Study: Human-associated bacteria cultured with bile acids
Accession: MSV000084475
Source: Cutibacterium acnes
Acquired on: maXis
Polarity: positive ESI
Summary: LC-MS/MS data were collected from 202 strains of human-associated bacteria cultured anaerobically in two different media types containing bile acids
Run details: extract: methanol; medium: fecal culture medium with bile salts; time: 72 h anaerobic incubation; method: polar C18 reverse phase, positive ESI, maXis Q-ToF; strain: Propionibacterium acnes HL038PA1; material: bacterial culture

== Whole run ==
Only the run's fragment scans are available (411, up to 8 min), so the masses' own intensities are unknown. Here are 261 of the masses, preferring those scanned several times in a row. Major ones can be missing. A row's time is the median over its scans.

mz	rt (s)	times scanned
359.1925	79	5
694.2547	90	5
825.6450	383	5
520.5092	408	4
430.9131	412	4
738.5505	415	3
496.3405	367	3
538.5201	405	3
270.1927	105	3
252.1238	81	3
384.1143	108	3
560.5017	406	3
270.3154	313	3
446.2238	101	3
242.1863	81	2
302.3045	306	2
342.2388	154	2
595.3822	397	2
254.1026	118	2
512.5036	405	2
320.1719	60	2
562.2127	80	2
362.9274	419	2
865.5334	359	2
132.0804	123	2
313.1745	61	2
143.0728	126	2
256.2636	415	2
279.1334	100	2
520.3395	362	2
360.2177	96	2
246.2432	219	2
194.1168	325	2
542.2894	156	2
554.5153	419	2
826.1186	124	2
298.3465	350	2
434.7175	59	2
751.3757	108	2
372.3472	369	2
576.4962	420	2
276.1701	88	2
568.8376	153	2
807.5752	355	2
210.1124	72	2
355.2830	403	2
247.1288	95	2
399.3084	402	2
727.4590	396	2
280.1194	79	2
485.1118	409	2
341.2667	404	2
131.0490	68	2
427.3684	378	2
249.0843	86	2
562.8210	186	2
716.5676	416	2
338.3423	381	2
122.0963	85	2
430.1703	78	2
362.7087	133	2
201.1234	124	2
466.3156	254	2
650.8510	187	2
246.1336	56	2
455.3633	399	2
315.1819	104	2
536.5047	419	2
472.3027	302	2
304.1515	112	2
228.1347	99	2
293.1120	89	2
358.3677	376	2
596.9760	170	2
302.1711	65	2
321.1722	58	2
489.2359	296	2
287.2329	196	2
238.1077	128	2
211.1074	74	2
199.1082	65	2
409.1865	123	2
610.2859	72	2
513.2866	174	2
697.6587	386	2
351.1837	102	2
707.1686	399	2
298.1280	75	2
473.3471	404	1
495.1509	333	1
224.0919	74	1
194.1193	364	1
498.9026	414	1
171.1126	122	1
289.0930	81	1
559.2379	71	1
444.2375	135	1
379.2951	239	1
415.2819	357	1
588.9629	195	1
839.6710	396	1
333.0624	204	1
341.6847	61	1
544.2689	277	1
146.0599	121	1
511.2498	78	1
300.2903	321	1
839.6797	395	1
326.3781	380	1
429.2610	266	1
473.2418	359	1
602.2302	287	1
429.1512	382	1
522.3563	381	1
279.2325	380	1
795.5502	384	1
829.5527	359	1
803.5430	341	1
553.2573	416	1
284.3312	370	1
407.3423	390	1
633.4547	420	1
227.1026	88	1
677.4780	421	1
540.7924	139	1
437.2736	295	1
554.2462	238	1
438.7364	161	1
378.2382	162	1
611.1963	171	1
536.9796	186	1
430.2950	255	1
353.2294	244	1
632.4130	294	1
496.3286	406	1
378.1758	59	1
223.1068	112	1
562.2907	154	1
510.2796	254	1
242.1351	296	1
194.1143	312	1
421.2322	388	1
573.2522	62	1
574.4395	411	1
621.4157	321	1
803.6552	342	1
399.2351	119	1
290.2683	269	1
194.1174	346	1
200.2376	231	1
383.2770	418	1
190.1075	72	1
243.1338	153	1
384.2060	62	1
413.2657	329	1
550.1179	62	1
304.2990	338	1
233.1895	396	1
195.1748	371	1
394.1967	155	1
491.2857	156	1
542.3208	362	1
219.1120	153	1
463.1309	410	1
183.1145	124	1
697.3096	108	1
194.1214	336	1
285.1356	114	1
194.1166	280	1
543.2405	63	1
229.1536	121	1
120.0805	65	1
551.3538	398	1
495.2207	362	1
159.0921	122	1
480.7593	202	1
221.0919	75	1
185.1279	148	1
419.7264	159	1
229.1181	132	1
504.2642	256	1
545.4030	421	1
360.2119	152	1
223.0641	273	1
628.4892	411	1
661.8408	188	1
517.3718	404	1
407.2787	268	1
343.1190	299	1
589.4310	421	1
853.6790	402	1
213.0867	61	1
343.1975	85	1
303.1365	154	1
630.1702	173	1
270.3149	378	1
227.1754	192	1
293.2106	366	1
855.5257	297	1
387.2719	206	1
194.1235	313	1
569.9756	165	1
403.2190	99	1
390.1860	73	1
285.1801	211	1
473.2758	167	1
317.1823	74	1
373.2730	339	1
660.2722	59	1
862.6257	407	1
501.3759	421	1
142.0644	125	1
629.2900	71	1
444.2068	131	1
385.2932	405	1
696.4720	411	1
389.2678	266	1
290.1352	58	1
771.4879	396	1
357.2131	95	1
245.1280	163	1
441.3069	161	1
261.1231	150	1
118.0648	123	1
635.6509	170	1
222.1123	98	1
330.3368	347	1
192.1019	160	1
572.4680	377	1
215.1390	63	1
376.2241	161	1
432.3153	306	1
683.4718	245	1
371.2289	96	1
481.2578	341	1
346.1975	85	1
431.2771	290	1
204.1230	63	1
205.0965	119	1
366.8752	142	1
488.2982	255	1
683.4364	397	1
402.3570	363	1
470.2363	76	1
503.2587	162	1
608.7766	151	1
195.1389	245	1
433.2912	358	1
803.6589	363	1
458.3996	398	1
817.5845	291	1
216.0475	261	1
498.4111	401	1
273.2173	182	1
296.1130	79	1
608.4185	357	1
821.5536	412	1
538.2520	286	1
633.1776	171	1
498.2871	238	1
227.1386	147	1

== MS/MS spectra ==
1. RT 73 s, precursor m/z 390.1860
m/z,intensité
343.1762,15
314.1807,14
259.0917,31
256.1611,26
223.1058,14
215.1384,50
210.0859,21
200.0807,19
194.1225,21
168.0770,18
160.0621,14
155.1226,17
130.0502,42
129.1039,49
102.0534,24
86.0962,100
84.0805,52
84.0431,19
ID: Tentatively Glu-Leu-Glu, CC(C)CC(NC(=O)C(N)CCC(=O)O)C(=O)NC(CCC(=O)O)C(=O)O or a related isomer (C16H27N3O8, [M+H]+). Estimated probability 0.53. Class: Polypeptides. A better scan would help confirm this.
Assigned peaks:
  259.0917 C10H15N2O6+
  215.1384 C10H19N2O3+
  210.0859 C9H12N3O3+
  200.0807 C11H10N3O+
  168.0770 C7H10N3O2+
  160.0621 C9H8N2O+•
  130.0502 C5H8NO3+
  86.0962 C5H12N+
  84.0805 C5H10N+

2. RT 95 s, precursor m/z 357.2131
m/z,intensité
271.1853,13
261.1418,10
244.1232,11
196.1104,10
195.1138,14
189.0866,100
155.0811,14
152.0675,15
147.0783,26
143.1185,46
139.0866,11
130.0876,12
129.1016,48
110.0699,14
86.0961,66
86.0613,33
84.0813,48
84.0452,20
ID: Tentatively Ile-Pro-Gln, CCC(C)C(N)C(=O)N1CCCC1C(=O)NC(CCC(N)=O)C(=O)O or a related isomer (C16H28N4O5, [M+H]+). A better scan would help confirm this. Estimated probability 0.52.
Assigned peaks:
  196.1104 C11H16O3+•
  195.1138 C10H15N2O2+
  189.0866 C7H13N2O4+
  155.0811 C7H11N2O2+
  147.0783 C8H9N3+•
  143.1185 C7H15N2O+
  139.0866 C7H11N2O+
  129.1016 C6H13N2O+
  86.0961 C5H12N+
  84.0813 C5H10N+
  84.0452 C4H6NO+
Possible structures for C16H28N4O5 [M+H]+ (probability):
  31% Ile-Pro-Gln, CCC(C)C(N)C(=O)N1CCCC1C(=O)NC(CCC(N)=O)C(=O)O
  16% Leu-Pro-Gln, CC(C)CC(N)C(=O)N1CCCC1C(=O)NC(CCC(N)=O)C(=O)O
  53% other

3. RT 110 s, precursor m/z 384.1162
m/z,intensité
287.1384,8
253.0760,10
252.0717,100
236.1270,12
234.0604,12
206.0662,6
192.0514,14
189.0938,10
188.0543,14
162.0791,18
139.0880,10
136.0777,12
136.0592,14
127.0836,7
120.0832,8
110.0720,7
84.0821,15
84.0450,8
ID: Likely S-N6-succinyladenosine, O=C(O)CC(Nc1ncnc2c1ncn2C1OC(CO)C(O)C1O)C(=O)O or a close isomer (C14H17N5O8, [M+H]+). Estimated probability 0.74.
Assigned peaks:
  234.0604 C8H12NO7+
  192.0514 C7H6N5O2+
  188.0543 C7H10NO5+
  162.0791 C9H10N2O+•
  110.0720 C5H8N3+
  84.0450 C4H6NO+
Possible structures for C14H17N5O8 [M+H]+ (probability):
  47% S-N6-succinyladenosine, O=C(O)CC(Nc1ncnc2c1ncn2C1OC(CO)C(O)C1O)C(=O)O
  53% other

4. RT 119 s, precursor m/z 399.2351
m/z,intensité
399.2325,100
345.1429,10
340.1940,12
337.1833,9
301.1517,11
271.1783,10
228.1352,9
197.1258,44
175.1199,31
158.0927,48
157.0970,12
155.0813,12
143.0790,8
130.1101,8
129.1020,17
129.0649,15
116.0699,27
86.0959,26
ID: Tentatively Pyroglutamylisoleucylarginine, CCC(C)C(NC(=O)C1CCC(=O)N1)C(=O)NC(CCCN=C(N)N)C(=O)O or a related isomer (C17H30N6O5, [M+H]+). Estimated probability 0.56.
Assigned peaks:
  399.2325 C17H31N6O5+ precursor
  301.1517 C12H21N4O5+ (loss of C5H10N2)
  197.1258 C8H15N5O+•
  158.0927 C6H12N3O2+
  157.0970 C7H13N2O2+
  155.0813 C7H11N2O2+
  129.1020 C6H13N2O+
  129.0649 C5H9N2O2+
  116.0699 C5H10NO2+
  86.0959 C5H12N+

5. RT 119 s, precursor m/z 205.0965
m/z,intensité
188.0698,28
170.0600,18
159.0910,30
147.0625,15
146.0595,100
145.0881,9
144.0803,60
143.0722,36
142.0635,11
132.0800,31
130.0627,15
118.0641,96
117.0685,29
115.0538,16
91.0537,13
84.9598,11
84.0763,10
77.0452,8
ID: Formula C11H12N2O2, ion [M+H]+. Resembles Tryptophan (NC(Cc1c[nH]c2ccccc12)C(=O)O) but not peak for peak; possibly an isomer. Belongs to Organoheterocyclic compounds > Indoles and derivatives.
Assigned peaks:
  188.0698 C11H10NO2+ (loss of NH3)
  170.0600 C11H8NO+ (loss of H2O + NH3)
  159.0910 C10H11N2+ (loss of CH2O2)
  146.0595 C9H8NO+ (loss of C2H5NO)
  144.0803 C10H10N+ (loss of CH3NO2)
  143.0722 C10H9N+•
  132.0800 C9H10N+ (loss of C2H3NO2)
  118.0641 C8H8N+ (loss of C3H5NO2)
  115.0538 C9H7+ (loss of C2H6N2O2)
  91.0537 C7H7+

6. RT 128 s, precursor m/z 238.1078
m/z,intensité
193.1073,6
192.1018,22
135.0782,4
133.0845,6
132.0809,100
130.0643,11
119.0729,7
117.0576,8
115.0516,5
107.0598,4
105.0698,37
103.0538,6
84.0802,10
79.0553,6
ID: Tentatively 2-[(2-methoxyacetyl)amino]-3-phenylpropanoic acid, COCC(=O)NC(Cc1ccccc1)C(=O)O or a related isomer (C12H15NO4, [M+H]+). Estimated probability 0.51. Class: Carboxylic acids and derivatives.
Assigned peaks:
  192.1018 C11H14NO2+ (loss of CH2O2)
  132.0809 C9H10N+
  130.0643 C9H8N+
  105.0698 C8H9+
  103.0538 C8H7+
  84.0802 C5H10N+
Possible structures for C12H15NO4 [M+H]+ (probability):
  34% 2-[(2-methoxyacetyl)amino]-3-phenylpropanoic acid, COCC(=O)NC(Cc1ccccc1)C(=O)O
  5% N-lactoyl-phenylalanine, CC(O)C(=O)NC(Cc1ccccc1)C(=O)O
  61% other

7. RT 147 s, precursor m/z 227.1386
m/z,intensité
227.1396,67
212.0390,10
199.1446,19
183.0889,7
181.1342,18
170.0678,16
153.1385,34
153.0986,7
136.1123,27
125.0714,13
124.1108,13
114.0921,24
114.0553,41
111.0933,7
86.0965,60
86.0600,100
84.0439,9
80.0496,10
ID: Level 3: C11H18N2O3 | [M+H]+ | cyclo(L-Leu-L-4-Hyp) or isomer | CC(C)CC1NC(=O)C2CC(O)CN2C1=O. (Organic acids and derivatives / Carboxylic acids and derivatives).
Assigned peaks:
  227.1396 C11H19N2O3+ precursor
  199.1446 C10H19N2O2+ (loss of CO)
  181.1342 C10H17N2O+ (loss of CH2O2)
  170.0678 C7H10N2O3+•
  153.1385 C9H17N2+ (loss of C2H2O3)
  136.1123 C9H14N+ (loss of C2H5NO3)
  114.0921 C6H12NO+
  114.0553 C5H8NO2+
  86.0965 C5H12N+
  86.0600 C4H8NO+
  80.0496 C5H6N+

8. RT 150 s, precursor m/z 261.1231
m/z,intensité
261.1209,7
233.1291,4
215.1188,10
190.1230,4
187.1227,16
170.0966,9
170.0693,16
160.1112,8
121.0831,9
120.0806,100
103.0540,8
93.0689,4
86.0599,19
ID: [M+H]+ of C14H16N2O3; best candidate, uncertain: cyclo(Phe-4-Hyp), O=C1C(Cc2ccccc2)N=C(O)C2CC(O)CN12. Estimated probability 0.53. Class: Carboxylic acids and derivatives.
Assigned peaks:
  261.1209 C14H17N2O3+ precursor
  215.1188 C13H15N2O+ (loss of CH2O2)
  190.1230 C12H16NO+ (loss of C2HNO2)
  187.1227 C12H15N2+ (loss of C2H2O3)
  170.0966 C12H12N+ (loss of C2H5NO3)
  170.0693 C7H10N2O3+•
  160.1112 C11H14N+
  120.0806 C8H10N+
  103.0540 C8H7+
  86.0599 C4H8NO+
Possible structures for C14H16N2O3 [M+H]+ (probability):
  53% cyclo(Phe-4-Hyp), O=C1C(Cc2ccccc2)N=C(O)C2CC(O)CN12
  12% cyclo(-L-Phe-D-6-Hyp), O=C1C(Cc2ccccc2)N=C(O)C2(O)CCCN12
  7% 3S-hydroxylcyclo(S-Pro-S-Phe), O=C1NC(Cc2ccccc2)C(=O)N2C(O)CCC12
  4% O=C1NC(Cc2ccccc2)C(=O)N2CCC(O)C12
  24% other

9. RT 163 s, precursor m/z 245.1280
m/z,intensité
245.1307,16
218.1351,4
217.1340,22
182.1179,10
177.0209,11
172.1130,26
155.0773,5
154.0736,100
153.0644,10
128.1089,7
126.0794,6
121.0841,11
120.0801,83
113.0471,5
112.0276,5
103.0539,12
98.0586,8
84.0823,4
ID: Likely cyclo(L-Phe-D-Pro), O=C1NC(Cc2ccccc2)C(=O)N2CCCC12 or a close isomer (C14H16N2O2, [M+H]+). Estimated probability 0.81. Class: Carboxylic acids and derivatives.
Assigned peaks:
  245.1307 C14H17N2O2+ precursor
  217.1340 C13H17N2O+ (loss of CO)
  154.0736 C7H10N2O2+•
  120.0801 C8H10N+
  103.0539 C8H7+

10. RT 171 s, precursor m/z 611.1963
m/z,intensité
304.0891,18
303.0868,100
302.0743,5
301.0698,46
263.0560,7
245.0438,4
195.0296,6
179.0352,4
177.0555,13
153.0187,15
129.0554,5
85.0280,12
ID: C28H34O15, seen as [M+H]+. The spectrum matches Hesperidin, COc1ccc(C2CC(=O)c3c(O)cc(OC4OC(COC5OC(C)C(O)C(O)C5O)C(O)C(O)C4O)cc3O2)cc1O (MSI level 2). Ambiguous: Neohesperidin (COc1ccc(C2CC(=O)c3c(O)cc(OC4OC(CO)C(O)C(O)C4OC4OC(C)C(O)C(O)C4O)cc3O2)cc1O) fits too. (Phenylpropanoids and polyketides > Flavonoids).
Assigned peaks:
  303.0868 C16H15O6+
  301.0698 C16H13O6+
  263.0560 C13H11O6+
  245.0438 C13H9O5+
  195.0296 C9H7O5+
  177.0555 C10H9O3+
  153.0187 C7H5O4+
  129.0554 C6H9O3+
  85.0280 C4H5O2+

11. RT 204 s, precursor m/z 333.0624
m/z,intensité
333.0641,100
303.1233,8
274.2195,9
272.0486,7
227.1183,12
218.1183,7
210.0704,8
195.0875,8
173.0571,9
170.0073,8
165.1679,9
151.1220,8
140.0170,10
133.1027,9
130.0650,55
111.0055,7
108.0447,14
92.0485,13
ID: Likely Sulfadimethoxine, COc1cc(NS(=O)(=O)c2ccc(N)cc2)nc(OC)n1 or a close isomer (C12H14N4O4S, [M+Na]+). Another ion of the same compound would help confirm this. Estimated probability 0.74.
Assigned peaks:
  333.0641 C12H14N4NaO4S+ precursor
  195.0875 C8H11N4O2+
  173.0571 C9H10NaO2+
  170.0073 C4H2N4O4+•
  140.0170 C6H6NOS+
  130.0650 C9H8N+
  111.0055 C3H4NaO3+
  108.0447 C6H6NO+
  92.0485 C6H6N+

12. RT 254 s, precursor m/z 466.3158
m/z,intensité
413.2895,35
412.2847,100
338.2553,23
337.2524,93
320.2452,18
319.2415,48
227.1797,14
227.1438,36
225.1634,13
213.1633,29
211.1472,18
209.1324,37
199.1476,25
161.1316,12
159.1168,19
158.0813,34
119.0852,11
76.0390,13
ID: Putatively glycocholic acid (C26H43NO6, [M+H]+): CC(CCC(O)=NCC(=O)O)C1CCC2C3C(O)CC4CC(O)CCC4(C)C3CC(O)C12C. (Lipids and lipid-like molecules > Steroids and steroid derivatives).
Assigned peaks:
  412.2847 C26H38NO3+ (loss of 3 H2O)
  337.2524 C24H33O+
  319.2415 C24H31+
  227.1797 C17H23+
  227.1438 C16H19O+
  225.1634 C17H21+
  213.1633 C16H21+
  211.1472 C16H19+
  209.1324 C16H17+
  199.1476 C15H19+
  161.1316 C12H17+
  159.1168 C12H15+
  158.0813 C7H12NO3+
  119.0852 C9H11+

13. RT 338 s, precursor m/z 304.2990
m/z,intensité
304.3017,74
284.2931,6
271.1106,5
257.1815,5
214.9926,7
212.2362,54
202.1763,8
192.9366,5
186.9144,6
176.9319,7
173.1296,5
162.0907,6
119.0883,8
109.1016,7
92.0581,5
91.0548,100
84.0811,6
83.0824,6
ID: Likely Benzododecinium, CCCCCCCCCCCC[N+](C)(C)Cc1ccccc1 or a close isomer (C21H38N, [M]+). Estimated probability 0.87. Class: Benzene and substituted derivatives. A better scan would help confirm this.
Assigned peaks:
  304.3017 C21H38N+ precursor
  212.2362 C14H30N+ (loss of C7H8)
  109.1016 C8H13+
  91.0548 C7H7+
  84.0811 C5H10N+

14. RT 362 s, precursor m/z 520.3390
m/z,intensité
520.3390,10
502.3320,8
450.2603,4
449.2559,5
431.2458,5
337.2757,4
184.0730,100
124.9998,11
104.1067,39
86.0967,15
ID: [M+H]+ of LPC 18:2, C26H50NO7P (rule-based lipid annotation).
Assigned peaks:
  520.3390 C26H51NO7P+ precursor
  184.0730 C5H15NO4P+
  124.9998 C2H6O4P+
  104.1067 C5H14NO+
  86.0967 C5H12N+

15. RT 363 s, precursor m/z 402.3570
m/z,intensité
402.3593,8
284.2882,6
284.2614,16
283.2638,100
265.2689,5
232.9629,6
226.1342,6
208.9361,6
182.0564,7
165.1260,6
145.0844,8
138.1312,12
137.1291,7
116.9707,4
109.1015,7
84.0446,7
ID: Tentatively 2-hexadecanoyloxyethyl-bis(2-hydroxyethyl)-methylazanium, CCCCCCCCCCCCCCCC(=O)OCC[N+](C)(CCO)CCO or a related isomer (C23H48NO4, [M]+). A better scan would help confirm this. Estimated probability 0.63.
Assigned peaks:
  402.3593 C23H48NO4+ precursor
  283.2638 C18H35O2+
  109.1015 C8H13+
  84.0446 C4H6NO+

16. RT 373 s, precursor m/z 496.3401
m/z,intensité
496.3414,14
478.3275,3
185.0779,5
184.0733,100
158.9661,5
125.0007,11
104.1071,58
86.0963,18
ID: Level 3: LPC 16:0 | C24H50NO7P | [M+H]+.
Assigned peaks:
  496.3414 C24H51NO7P+ precursor
  184.0733 C5H15NO4P+
  104.1071 C5H14NO+
  86.0963 C5H12N+

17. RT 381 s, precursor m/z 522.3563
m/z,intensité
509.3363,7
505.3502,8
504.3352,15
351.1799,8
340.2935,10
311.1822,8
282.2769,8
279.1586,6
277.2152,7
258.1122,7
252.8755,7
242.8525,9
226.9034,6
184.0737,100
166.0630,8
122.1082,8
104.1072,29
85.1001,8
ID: LPC 18:1, C26H52NO7P, [M+H]+; lysophosphatidylcholine by its class-specific fragments. Double-bond position and branching are not determined.
Assigned peaks:
  279.1586 C16H23O4+
  277.2152 C18H29O2+
  184.0737 C5H15NO4P+
  166.0630 C5H13NO3P+
  104.1072 C5H14NO+
  85.1001 C6H13+

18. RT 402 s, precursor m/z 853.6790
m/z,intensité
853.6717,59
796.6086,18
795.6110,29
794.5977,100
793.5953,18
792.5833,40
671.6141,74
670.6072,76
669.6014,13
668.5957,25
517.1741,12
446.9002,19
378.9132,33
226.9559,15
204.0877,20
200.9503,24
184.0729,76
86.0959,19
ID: Likely the lipid SM 42:1;O3 (C47H95N2O7P, [M+Na]+). Estimated probability 0.76.
Assigned peaks:
  853.6717 C47H95N2NaO7P+ precursor
  794.5977 C44H86NNaO7P+ (loss of C3H9N)
  86.0959 C5H12N+

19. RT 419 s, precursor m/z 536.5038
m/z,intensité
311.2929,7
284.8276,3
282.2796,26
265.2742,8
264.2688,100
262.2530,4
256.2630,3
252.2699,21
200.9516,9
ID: [M+H]+ of Cer 18:1;O2/16:1, C34H65NO3 (rule-based lipid annotation). Double-bond positions are not determined.
Assigned peaks:
  311.2929 C20H39O2+
  282.2796 C18H36NO+
  264.2688 C18H34N+
  252.2699 C17H34N+

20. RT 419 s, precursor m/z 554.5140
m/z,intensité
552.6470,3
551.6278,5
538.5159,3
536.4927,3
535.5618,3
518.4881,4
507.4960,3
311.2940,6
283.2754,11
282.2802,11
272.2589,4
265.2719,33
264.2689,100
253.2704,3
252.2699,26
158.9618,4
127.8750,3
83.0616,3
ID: Tentatively the lipid Cer 34:1;O3 (C34H67NO4, [M+H]+). A better scan would help confirm this. Estimated probability 0.69.
Assigned peaks:
  311.2940 C20H39O2+
  282.2802 C18H36NO+
  272.2589 C16H34NO2+
  264.2689 C18H34N+

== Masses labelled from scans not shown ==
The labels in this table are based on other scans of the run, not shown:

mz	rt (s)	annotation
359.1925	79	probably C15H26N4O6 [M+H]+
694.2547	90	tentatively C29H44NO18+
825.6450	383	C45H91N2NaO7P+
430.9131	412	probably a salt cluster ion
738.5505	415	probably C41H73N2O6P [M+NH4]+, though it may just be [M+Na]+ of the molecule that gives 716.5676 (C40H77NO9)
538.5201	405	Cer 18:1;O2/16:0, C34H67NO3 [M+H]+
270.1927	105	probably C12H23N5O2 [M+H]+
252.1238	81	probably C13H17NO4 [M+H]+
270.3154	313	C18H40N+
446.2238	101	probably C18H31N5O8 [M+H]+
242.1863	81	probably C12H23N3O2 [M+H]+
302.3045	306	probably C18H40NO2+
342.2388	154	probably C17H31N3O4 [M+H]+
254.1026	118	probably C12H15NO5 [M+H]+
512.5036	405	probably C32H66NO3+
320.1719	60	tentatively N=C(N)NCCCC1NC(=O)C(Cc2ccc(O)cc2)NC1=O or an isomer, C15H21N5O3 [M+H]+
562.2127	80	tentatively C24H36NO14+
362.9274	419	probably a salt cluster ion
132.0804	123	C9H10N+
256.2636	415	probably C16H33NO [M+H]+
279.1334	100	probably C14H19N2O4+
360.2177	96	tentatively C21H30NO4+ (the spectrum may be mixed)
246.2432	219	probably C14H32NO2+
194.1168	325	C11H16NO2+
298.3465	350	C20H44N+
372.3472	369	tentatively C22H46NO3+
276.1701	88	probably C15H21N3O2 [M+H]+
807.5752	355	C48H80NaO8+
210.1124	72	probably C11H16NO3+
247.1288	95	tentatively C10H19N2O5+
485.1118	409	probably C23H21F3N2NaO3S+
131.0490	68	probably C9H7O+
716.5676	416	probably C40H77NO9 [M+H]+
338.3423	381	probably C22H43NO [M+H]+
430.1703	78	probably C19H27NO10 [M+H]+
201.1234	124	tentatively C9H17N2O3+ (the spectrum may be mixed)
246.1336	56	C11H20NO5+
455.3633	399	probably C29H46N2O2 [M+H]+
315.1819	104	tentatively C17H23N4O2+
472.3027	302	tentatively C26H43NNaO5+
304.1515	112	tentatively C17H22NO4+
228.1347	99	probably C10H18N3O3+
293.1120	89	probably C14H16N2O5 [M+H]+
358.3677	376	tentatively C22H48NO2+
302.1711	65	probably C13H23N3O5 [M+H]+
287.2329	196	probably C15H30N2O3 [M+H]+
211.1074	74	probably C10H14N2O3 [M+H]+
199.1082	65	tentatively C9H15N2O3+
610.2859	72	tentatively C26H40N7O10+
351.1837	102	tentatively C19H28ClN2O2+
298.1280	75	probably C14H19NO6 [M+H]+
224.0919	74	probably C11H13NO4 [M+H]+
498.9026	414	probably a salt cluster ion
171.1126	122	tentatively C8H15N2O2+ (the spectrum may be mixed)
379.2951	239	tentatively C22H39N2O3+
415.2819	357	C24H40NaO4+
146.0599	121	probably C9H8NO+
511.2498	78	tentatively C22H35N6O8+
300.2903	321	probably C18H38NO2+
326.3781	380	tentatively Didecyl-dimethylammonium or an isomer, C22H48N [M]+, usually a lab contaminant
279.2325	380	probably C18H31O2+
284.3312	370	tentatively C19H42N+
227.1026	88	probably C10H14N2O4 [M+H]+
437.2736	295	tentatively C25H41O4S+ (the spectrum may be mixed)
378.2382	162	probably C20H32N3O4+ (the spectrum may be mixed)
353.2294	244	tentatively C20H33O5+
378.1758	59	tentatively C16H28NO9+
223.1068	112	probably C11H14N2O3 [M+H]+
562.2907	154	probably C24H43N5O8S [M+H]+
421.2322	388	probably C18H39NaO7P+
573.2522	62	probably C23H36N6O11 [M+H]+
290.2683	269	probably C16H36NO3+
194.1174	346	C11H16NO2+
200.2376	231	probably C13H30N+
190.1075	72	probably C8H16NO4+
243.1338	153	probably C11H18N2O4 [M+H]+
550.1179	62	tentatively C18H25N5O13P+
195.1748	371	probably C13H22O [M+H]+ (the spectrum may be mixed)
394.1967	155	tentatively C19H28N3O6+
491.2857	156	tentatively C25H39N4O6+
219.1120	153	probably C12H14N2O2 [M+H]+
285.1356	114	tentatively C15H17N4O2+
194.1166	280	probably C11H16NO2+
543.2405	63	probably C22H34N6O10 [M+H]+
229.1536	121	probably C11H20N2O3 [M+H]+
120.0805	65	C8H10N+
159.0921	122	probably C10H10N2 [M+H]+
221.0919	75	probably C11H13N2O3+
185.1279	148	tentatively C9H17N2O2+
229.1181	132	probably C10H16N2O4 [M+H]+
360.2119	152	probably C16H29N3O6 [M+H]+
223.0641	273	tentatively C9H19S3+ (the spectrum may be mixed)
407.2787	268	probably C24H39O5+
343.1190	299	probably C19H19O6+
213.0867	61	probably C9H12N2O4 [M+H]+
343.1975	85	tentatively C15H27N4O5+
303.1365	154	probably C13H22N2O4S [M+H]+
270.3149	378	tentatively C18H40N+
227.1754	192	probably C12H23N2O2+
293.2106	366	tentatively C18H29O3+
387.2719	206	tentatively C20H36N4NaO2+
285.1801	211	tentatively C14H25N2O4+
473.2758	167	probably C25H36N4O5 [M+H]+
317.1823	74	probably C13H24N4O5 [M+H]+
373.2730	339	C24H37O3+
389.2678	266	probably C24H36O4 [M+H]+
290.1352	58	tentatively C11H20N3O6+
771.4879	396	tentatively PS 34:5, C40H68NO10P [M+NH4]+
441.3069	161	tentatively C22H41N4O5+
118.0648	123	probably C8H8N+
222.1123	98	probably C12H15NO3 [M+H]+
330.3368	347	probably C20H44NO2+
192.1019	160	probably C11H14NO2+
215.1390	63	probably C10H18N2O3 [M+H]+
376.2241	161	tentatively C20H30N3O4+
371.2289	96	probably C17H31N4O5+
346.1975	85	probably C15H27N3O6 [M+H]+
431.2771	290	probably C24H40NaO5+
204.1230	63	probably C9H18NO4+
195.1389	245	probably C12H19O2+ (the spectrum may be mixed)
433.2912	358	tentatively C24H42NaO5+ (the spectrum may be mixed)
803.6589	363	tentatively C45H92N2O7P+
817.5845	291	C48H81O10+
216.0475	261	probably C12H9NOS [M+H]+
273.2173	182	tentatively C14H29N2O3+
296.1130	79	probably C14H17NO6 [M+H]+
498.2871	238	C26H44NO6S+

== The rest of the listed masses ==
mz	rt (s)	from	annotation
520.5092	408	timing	probably [M+H-H2O]+ of the molecule that gives 538.5201 (Cer 18:1;O2/16:0)
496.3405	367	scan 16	LPC 16:0, C24H50NO7P [M+H]+
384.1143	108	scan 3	likely S-N6-succinyladenosine or an isomer, C14H17N5O8 [M+H]+
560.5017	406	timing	probably [M+Na]+ of the molecule that gives 538.5201 (Cer 18:1;O2/16:0)
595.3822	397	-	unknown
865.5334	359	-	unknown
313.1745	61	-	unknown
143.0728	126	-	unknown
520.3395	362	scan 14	LPC 18:2, C26H50NO7P [M+H]+
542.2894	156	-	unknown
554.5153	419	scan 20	tentatively Cer 34:1;O3, C34H67NO4 [M+H]+
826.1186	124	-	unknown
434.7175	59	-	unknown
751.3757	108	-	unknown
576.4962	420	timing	probably [M+Na]+ of the molecule that gives 554.5153 (tentatively Cer 34:1;O3)
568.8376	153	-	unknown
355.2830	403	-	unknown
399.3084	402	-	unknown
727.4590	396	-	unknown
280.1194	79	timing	probably [M+H-H2O]+ of the molecule that gives 298.1280 (C14H19NO6)
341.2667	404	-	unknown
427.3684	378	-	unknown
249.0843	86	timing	probably [M+Na]+ of the molecule that gives 227.1026 (C10H14N2O4)
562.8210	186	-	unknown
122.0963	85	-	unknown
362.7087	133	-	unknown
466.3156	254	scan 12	putatively glycocholic acid, C26H43NO6 [M+H]+
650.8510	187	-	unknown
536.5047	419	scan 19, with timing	Cer 18:1;O2/16:1, C34H65NO3 [M+H]+, though it may just be [M+H-H2O]+ of the molecule that gives 554.5153 (tentatively Cer 34:1;O3)
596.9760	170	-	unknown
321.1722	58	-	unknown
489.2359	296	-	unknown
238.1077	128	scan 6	tentatively 2-[(2-methoxyacetyl)amino]-3-phenylpropanoic acid or an isomer, C12H15NO4 [M+H]+
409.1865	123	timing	probably [2M+H]+ of the molecule that gives 205.0965 (tentatively Tryptophan or an isomer)
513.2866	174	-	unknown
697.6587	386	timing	probably [2M+Na]+ of the molecule that gives 338.3423 (C22H43NO)
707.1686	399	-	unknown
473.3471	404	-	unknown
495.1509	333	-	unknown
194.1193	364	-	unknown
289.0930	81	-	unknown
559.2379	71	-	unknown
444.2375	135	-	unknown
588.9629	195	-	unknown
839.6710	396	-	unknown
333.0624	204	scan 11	likely Sulfadimethoxine or an isomer, C12H14N4O4S [M+Na]+, often an added standard
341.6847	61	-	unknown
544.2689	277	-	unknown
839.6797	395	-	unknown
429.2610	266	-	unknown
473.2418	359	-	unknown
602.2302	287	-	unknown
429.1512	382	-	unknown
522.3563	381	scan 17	LPC 18:1, C26H52NO7P [M+H]+
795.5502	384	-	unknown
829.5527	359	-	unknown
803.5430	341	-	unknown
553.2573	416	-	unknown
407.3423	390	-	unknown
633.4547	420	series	likely an ethoxylated polymer, one of a series 44.026 Da apart in neutral mass
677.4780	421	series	likely an ethoxylated polymer, one of a series 44.026 Da apart in neutral mass
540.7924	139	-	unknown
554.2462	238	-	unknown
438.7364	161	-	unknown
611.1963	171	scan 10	putatively Hesperidin or an isomer, C28H34O15 [M+H]+
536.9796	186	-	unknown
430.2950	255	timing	probably [M+H-2H2O]+ of the molecule that gives 466.3156 (putatively glycocholic acid)
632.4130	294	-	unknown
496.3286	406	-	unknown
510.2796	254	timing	probably [M+2Na-H]+ of the molecule that gives 466.3156 (putatively glycocholic acid)
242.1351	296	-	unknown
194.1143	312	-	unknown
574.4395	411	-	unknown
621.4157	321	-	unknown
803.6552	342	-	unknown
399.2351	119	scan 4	tentatively Pyroglutamylisoleucylarginine or an isomer, C17H30N6O5 [M+H]+
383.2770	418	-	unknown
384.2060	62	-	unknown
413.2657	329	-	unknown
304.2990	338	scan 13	likely Benzododecinium or an isomer, C21H38N [M]+, usually a lab contaminant
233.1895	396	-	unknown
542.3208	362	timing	probably [M+Na]+ of the molecule that gives 520.3395 (LPC 18:2)
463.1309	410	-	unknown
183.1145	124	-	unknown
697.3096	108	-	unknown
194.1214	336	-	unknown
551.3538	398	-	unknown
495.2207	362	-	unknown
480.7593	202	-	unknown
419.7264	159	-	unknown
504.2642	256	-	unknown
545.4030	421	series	likely an ethoxylated polymer, one of a series 44.026 Da apart in neutral mass
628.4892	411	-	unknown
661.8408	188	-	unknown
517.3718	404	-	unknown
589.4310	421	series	likely an ethoxylated polymer, one of a series 44.026 Da apart in neutral mass
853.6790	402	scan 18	likely SM 42:1;O3, C47H95N2O7P [M+Na]+
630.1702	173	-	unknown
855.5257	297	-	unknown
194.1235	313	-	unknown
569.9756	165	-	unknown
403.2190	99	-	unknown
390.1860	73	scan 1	tentatively Glu-Leu-Glu or an isomer, C16H27N3O8 [M+H]+
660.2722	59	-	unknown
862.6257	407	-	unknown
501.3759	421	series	likely an ethoxylated polymer, one of a series 44.026 Da apart in neutral mass
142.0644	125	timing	probably [M+H-NH3]+ of the molecule that gives 159.0921 (C10H10N2)
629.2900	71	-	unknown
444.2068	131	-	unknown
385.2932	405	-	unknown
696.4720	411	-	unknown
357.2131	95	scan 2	tentatively Ile-Pro-Gln or an isomer, C16H28N4O5 [M+H]+
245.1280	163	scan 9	likely cyclo(L-Phe-D-Pro) or an isomer, C14H16N2O2 [M+H]+
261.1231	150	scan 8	tentatively cyclo(Phe-4-Hyp), C14H16N2O3 [M+H]+
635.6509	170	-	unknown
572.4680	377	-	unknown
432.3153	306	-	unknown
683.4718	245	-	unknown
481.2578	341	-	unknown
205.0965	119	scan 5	tentatively Tryptophan or an isomer, C11H12N2O2 [M+H]+
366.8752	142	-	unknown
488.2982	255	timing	probably [M+Na]+ of the molecule that gives 466.3156 (putatively glycocholic acid)
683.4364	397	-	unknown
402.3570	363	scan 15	tentatively 2-hexadecanoyloxyethyl-bis(2-hydroxyethyl)-methylazanium or an isomer, C23H48NO4 [M]+, usually a lab contaminant
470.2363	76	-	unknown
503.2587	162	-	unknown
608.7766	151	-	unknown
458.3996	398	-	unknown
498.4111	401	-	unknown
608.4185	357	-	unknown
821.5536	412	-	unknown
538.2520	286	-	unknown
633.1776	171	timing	probably [M+Na]+ of the molecule that gives 611.1963 (putatively Hesperidin or an isomer)
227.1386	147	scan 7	tentatively cyclo(L-Leu-L-4-Hyp) or an isomer, C11H18N2O3 [M+H]+

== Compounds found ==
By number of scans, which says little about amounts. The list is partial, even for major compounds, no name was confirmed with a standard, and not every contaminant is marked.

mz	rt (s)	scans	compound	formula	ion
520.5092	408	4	Cer 18:1;O2/16:0	C34H67NO3	probably [M+H-H2O]+
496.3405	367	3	LPC 16:0	C24H50NO7P	[M+H]+
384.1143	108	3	likely S-N6-succinyladenosine or an isomer	C14H17N5O8	[M+H]+
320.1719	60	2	tentatively N=C(N)NCCCC1NC(=O)C(Cc2ccc(O)cc2)NC1=O or an isomer	C15H21N5O3	[M+H]+
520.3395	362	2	LPC 18:2	C26H50NO7P	[M+H]+
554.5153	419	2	tentatively Cer 34:1;O3	C34H67NO4	[M+H]+
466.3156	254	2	putatively glycocholic acid	C26H43NO6	[M+H]+
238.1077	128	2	tentatively 2-[(2-methoxyacetyl)amino]-3-phenylpropanoic acid or an isomer	C12H15NO4	[M+H]+
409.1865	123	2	tentatively Tryptophan or an isomer	C11H12N2O2	probably [2M+H]+
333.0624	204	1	likely Sulfadimethoxine or an isomer, often an added standard	C12H14N4O4S	[M+Na]+
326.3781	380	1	tentatively Didecyl-dimethylammonium or an isomer, usually a lab contaminant	C22H48N	[M]+
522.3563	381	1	LPC 18:1	C26H52NO7P	[M+H]+
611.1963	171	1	putatively Hesperidin or an isomer	C28H34O15	[M+H]+
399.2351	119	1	tentatively Pyroglutamylisoleucylarginine or an isomer	C17H30N6O5	[M+H]+
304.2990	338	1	likely Benzododecinium or an isomer, usually a lab contaminant	C21H38N	[M]+
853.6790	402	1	likely SM 42:1;O3	C47H95N2O7P	[M+Na]+
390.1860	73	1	tentatively Glu-Leu-Glu or an isomer	C16H27N3O8	[M+H]+
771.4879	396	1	tentatively PS 34:5	C40H68NO10P	[M+NH4]+
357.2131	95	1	tentatively Ile-Pro-Gln or an isomer	C16H28N4O5	[M+H]+
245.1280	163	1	likely cyclo(L-Phe-D-Pro) or an isomer	C14H16N2O2	[M+H]+
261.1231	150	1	tentatively cyclo(Phe-4-Hyp)	C14H16N2O3	[M+H]+
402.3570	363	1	tentatively 2-hexadecanoyloxyethyl-bis(2-hydroxyethyl)-methylazanium or an isomer, usually a lab contaminant	C23H48NO4	[M]+
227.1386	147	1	tentatively cyclo(L-Leu-L-4-Hyp) or an isomer	C11H18N2O3	[M+H]+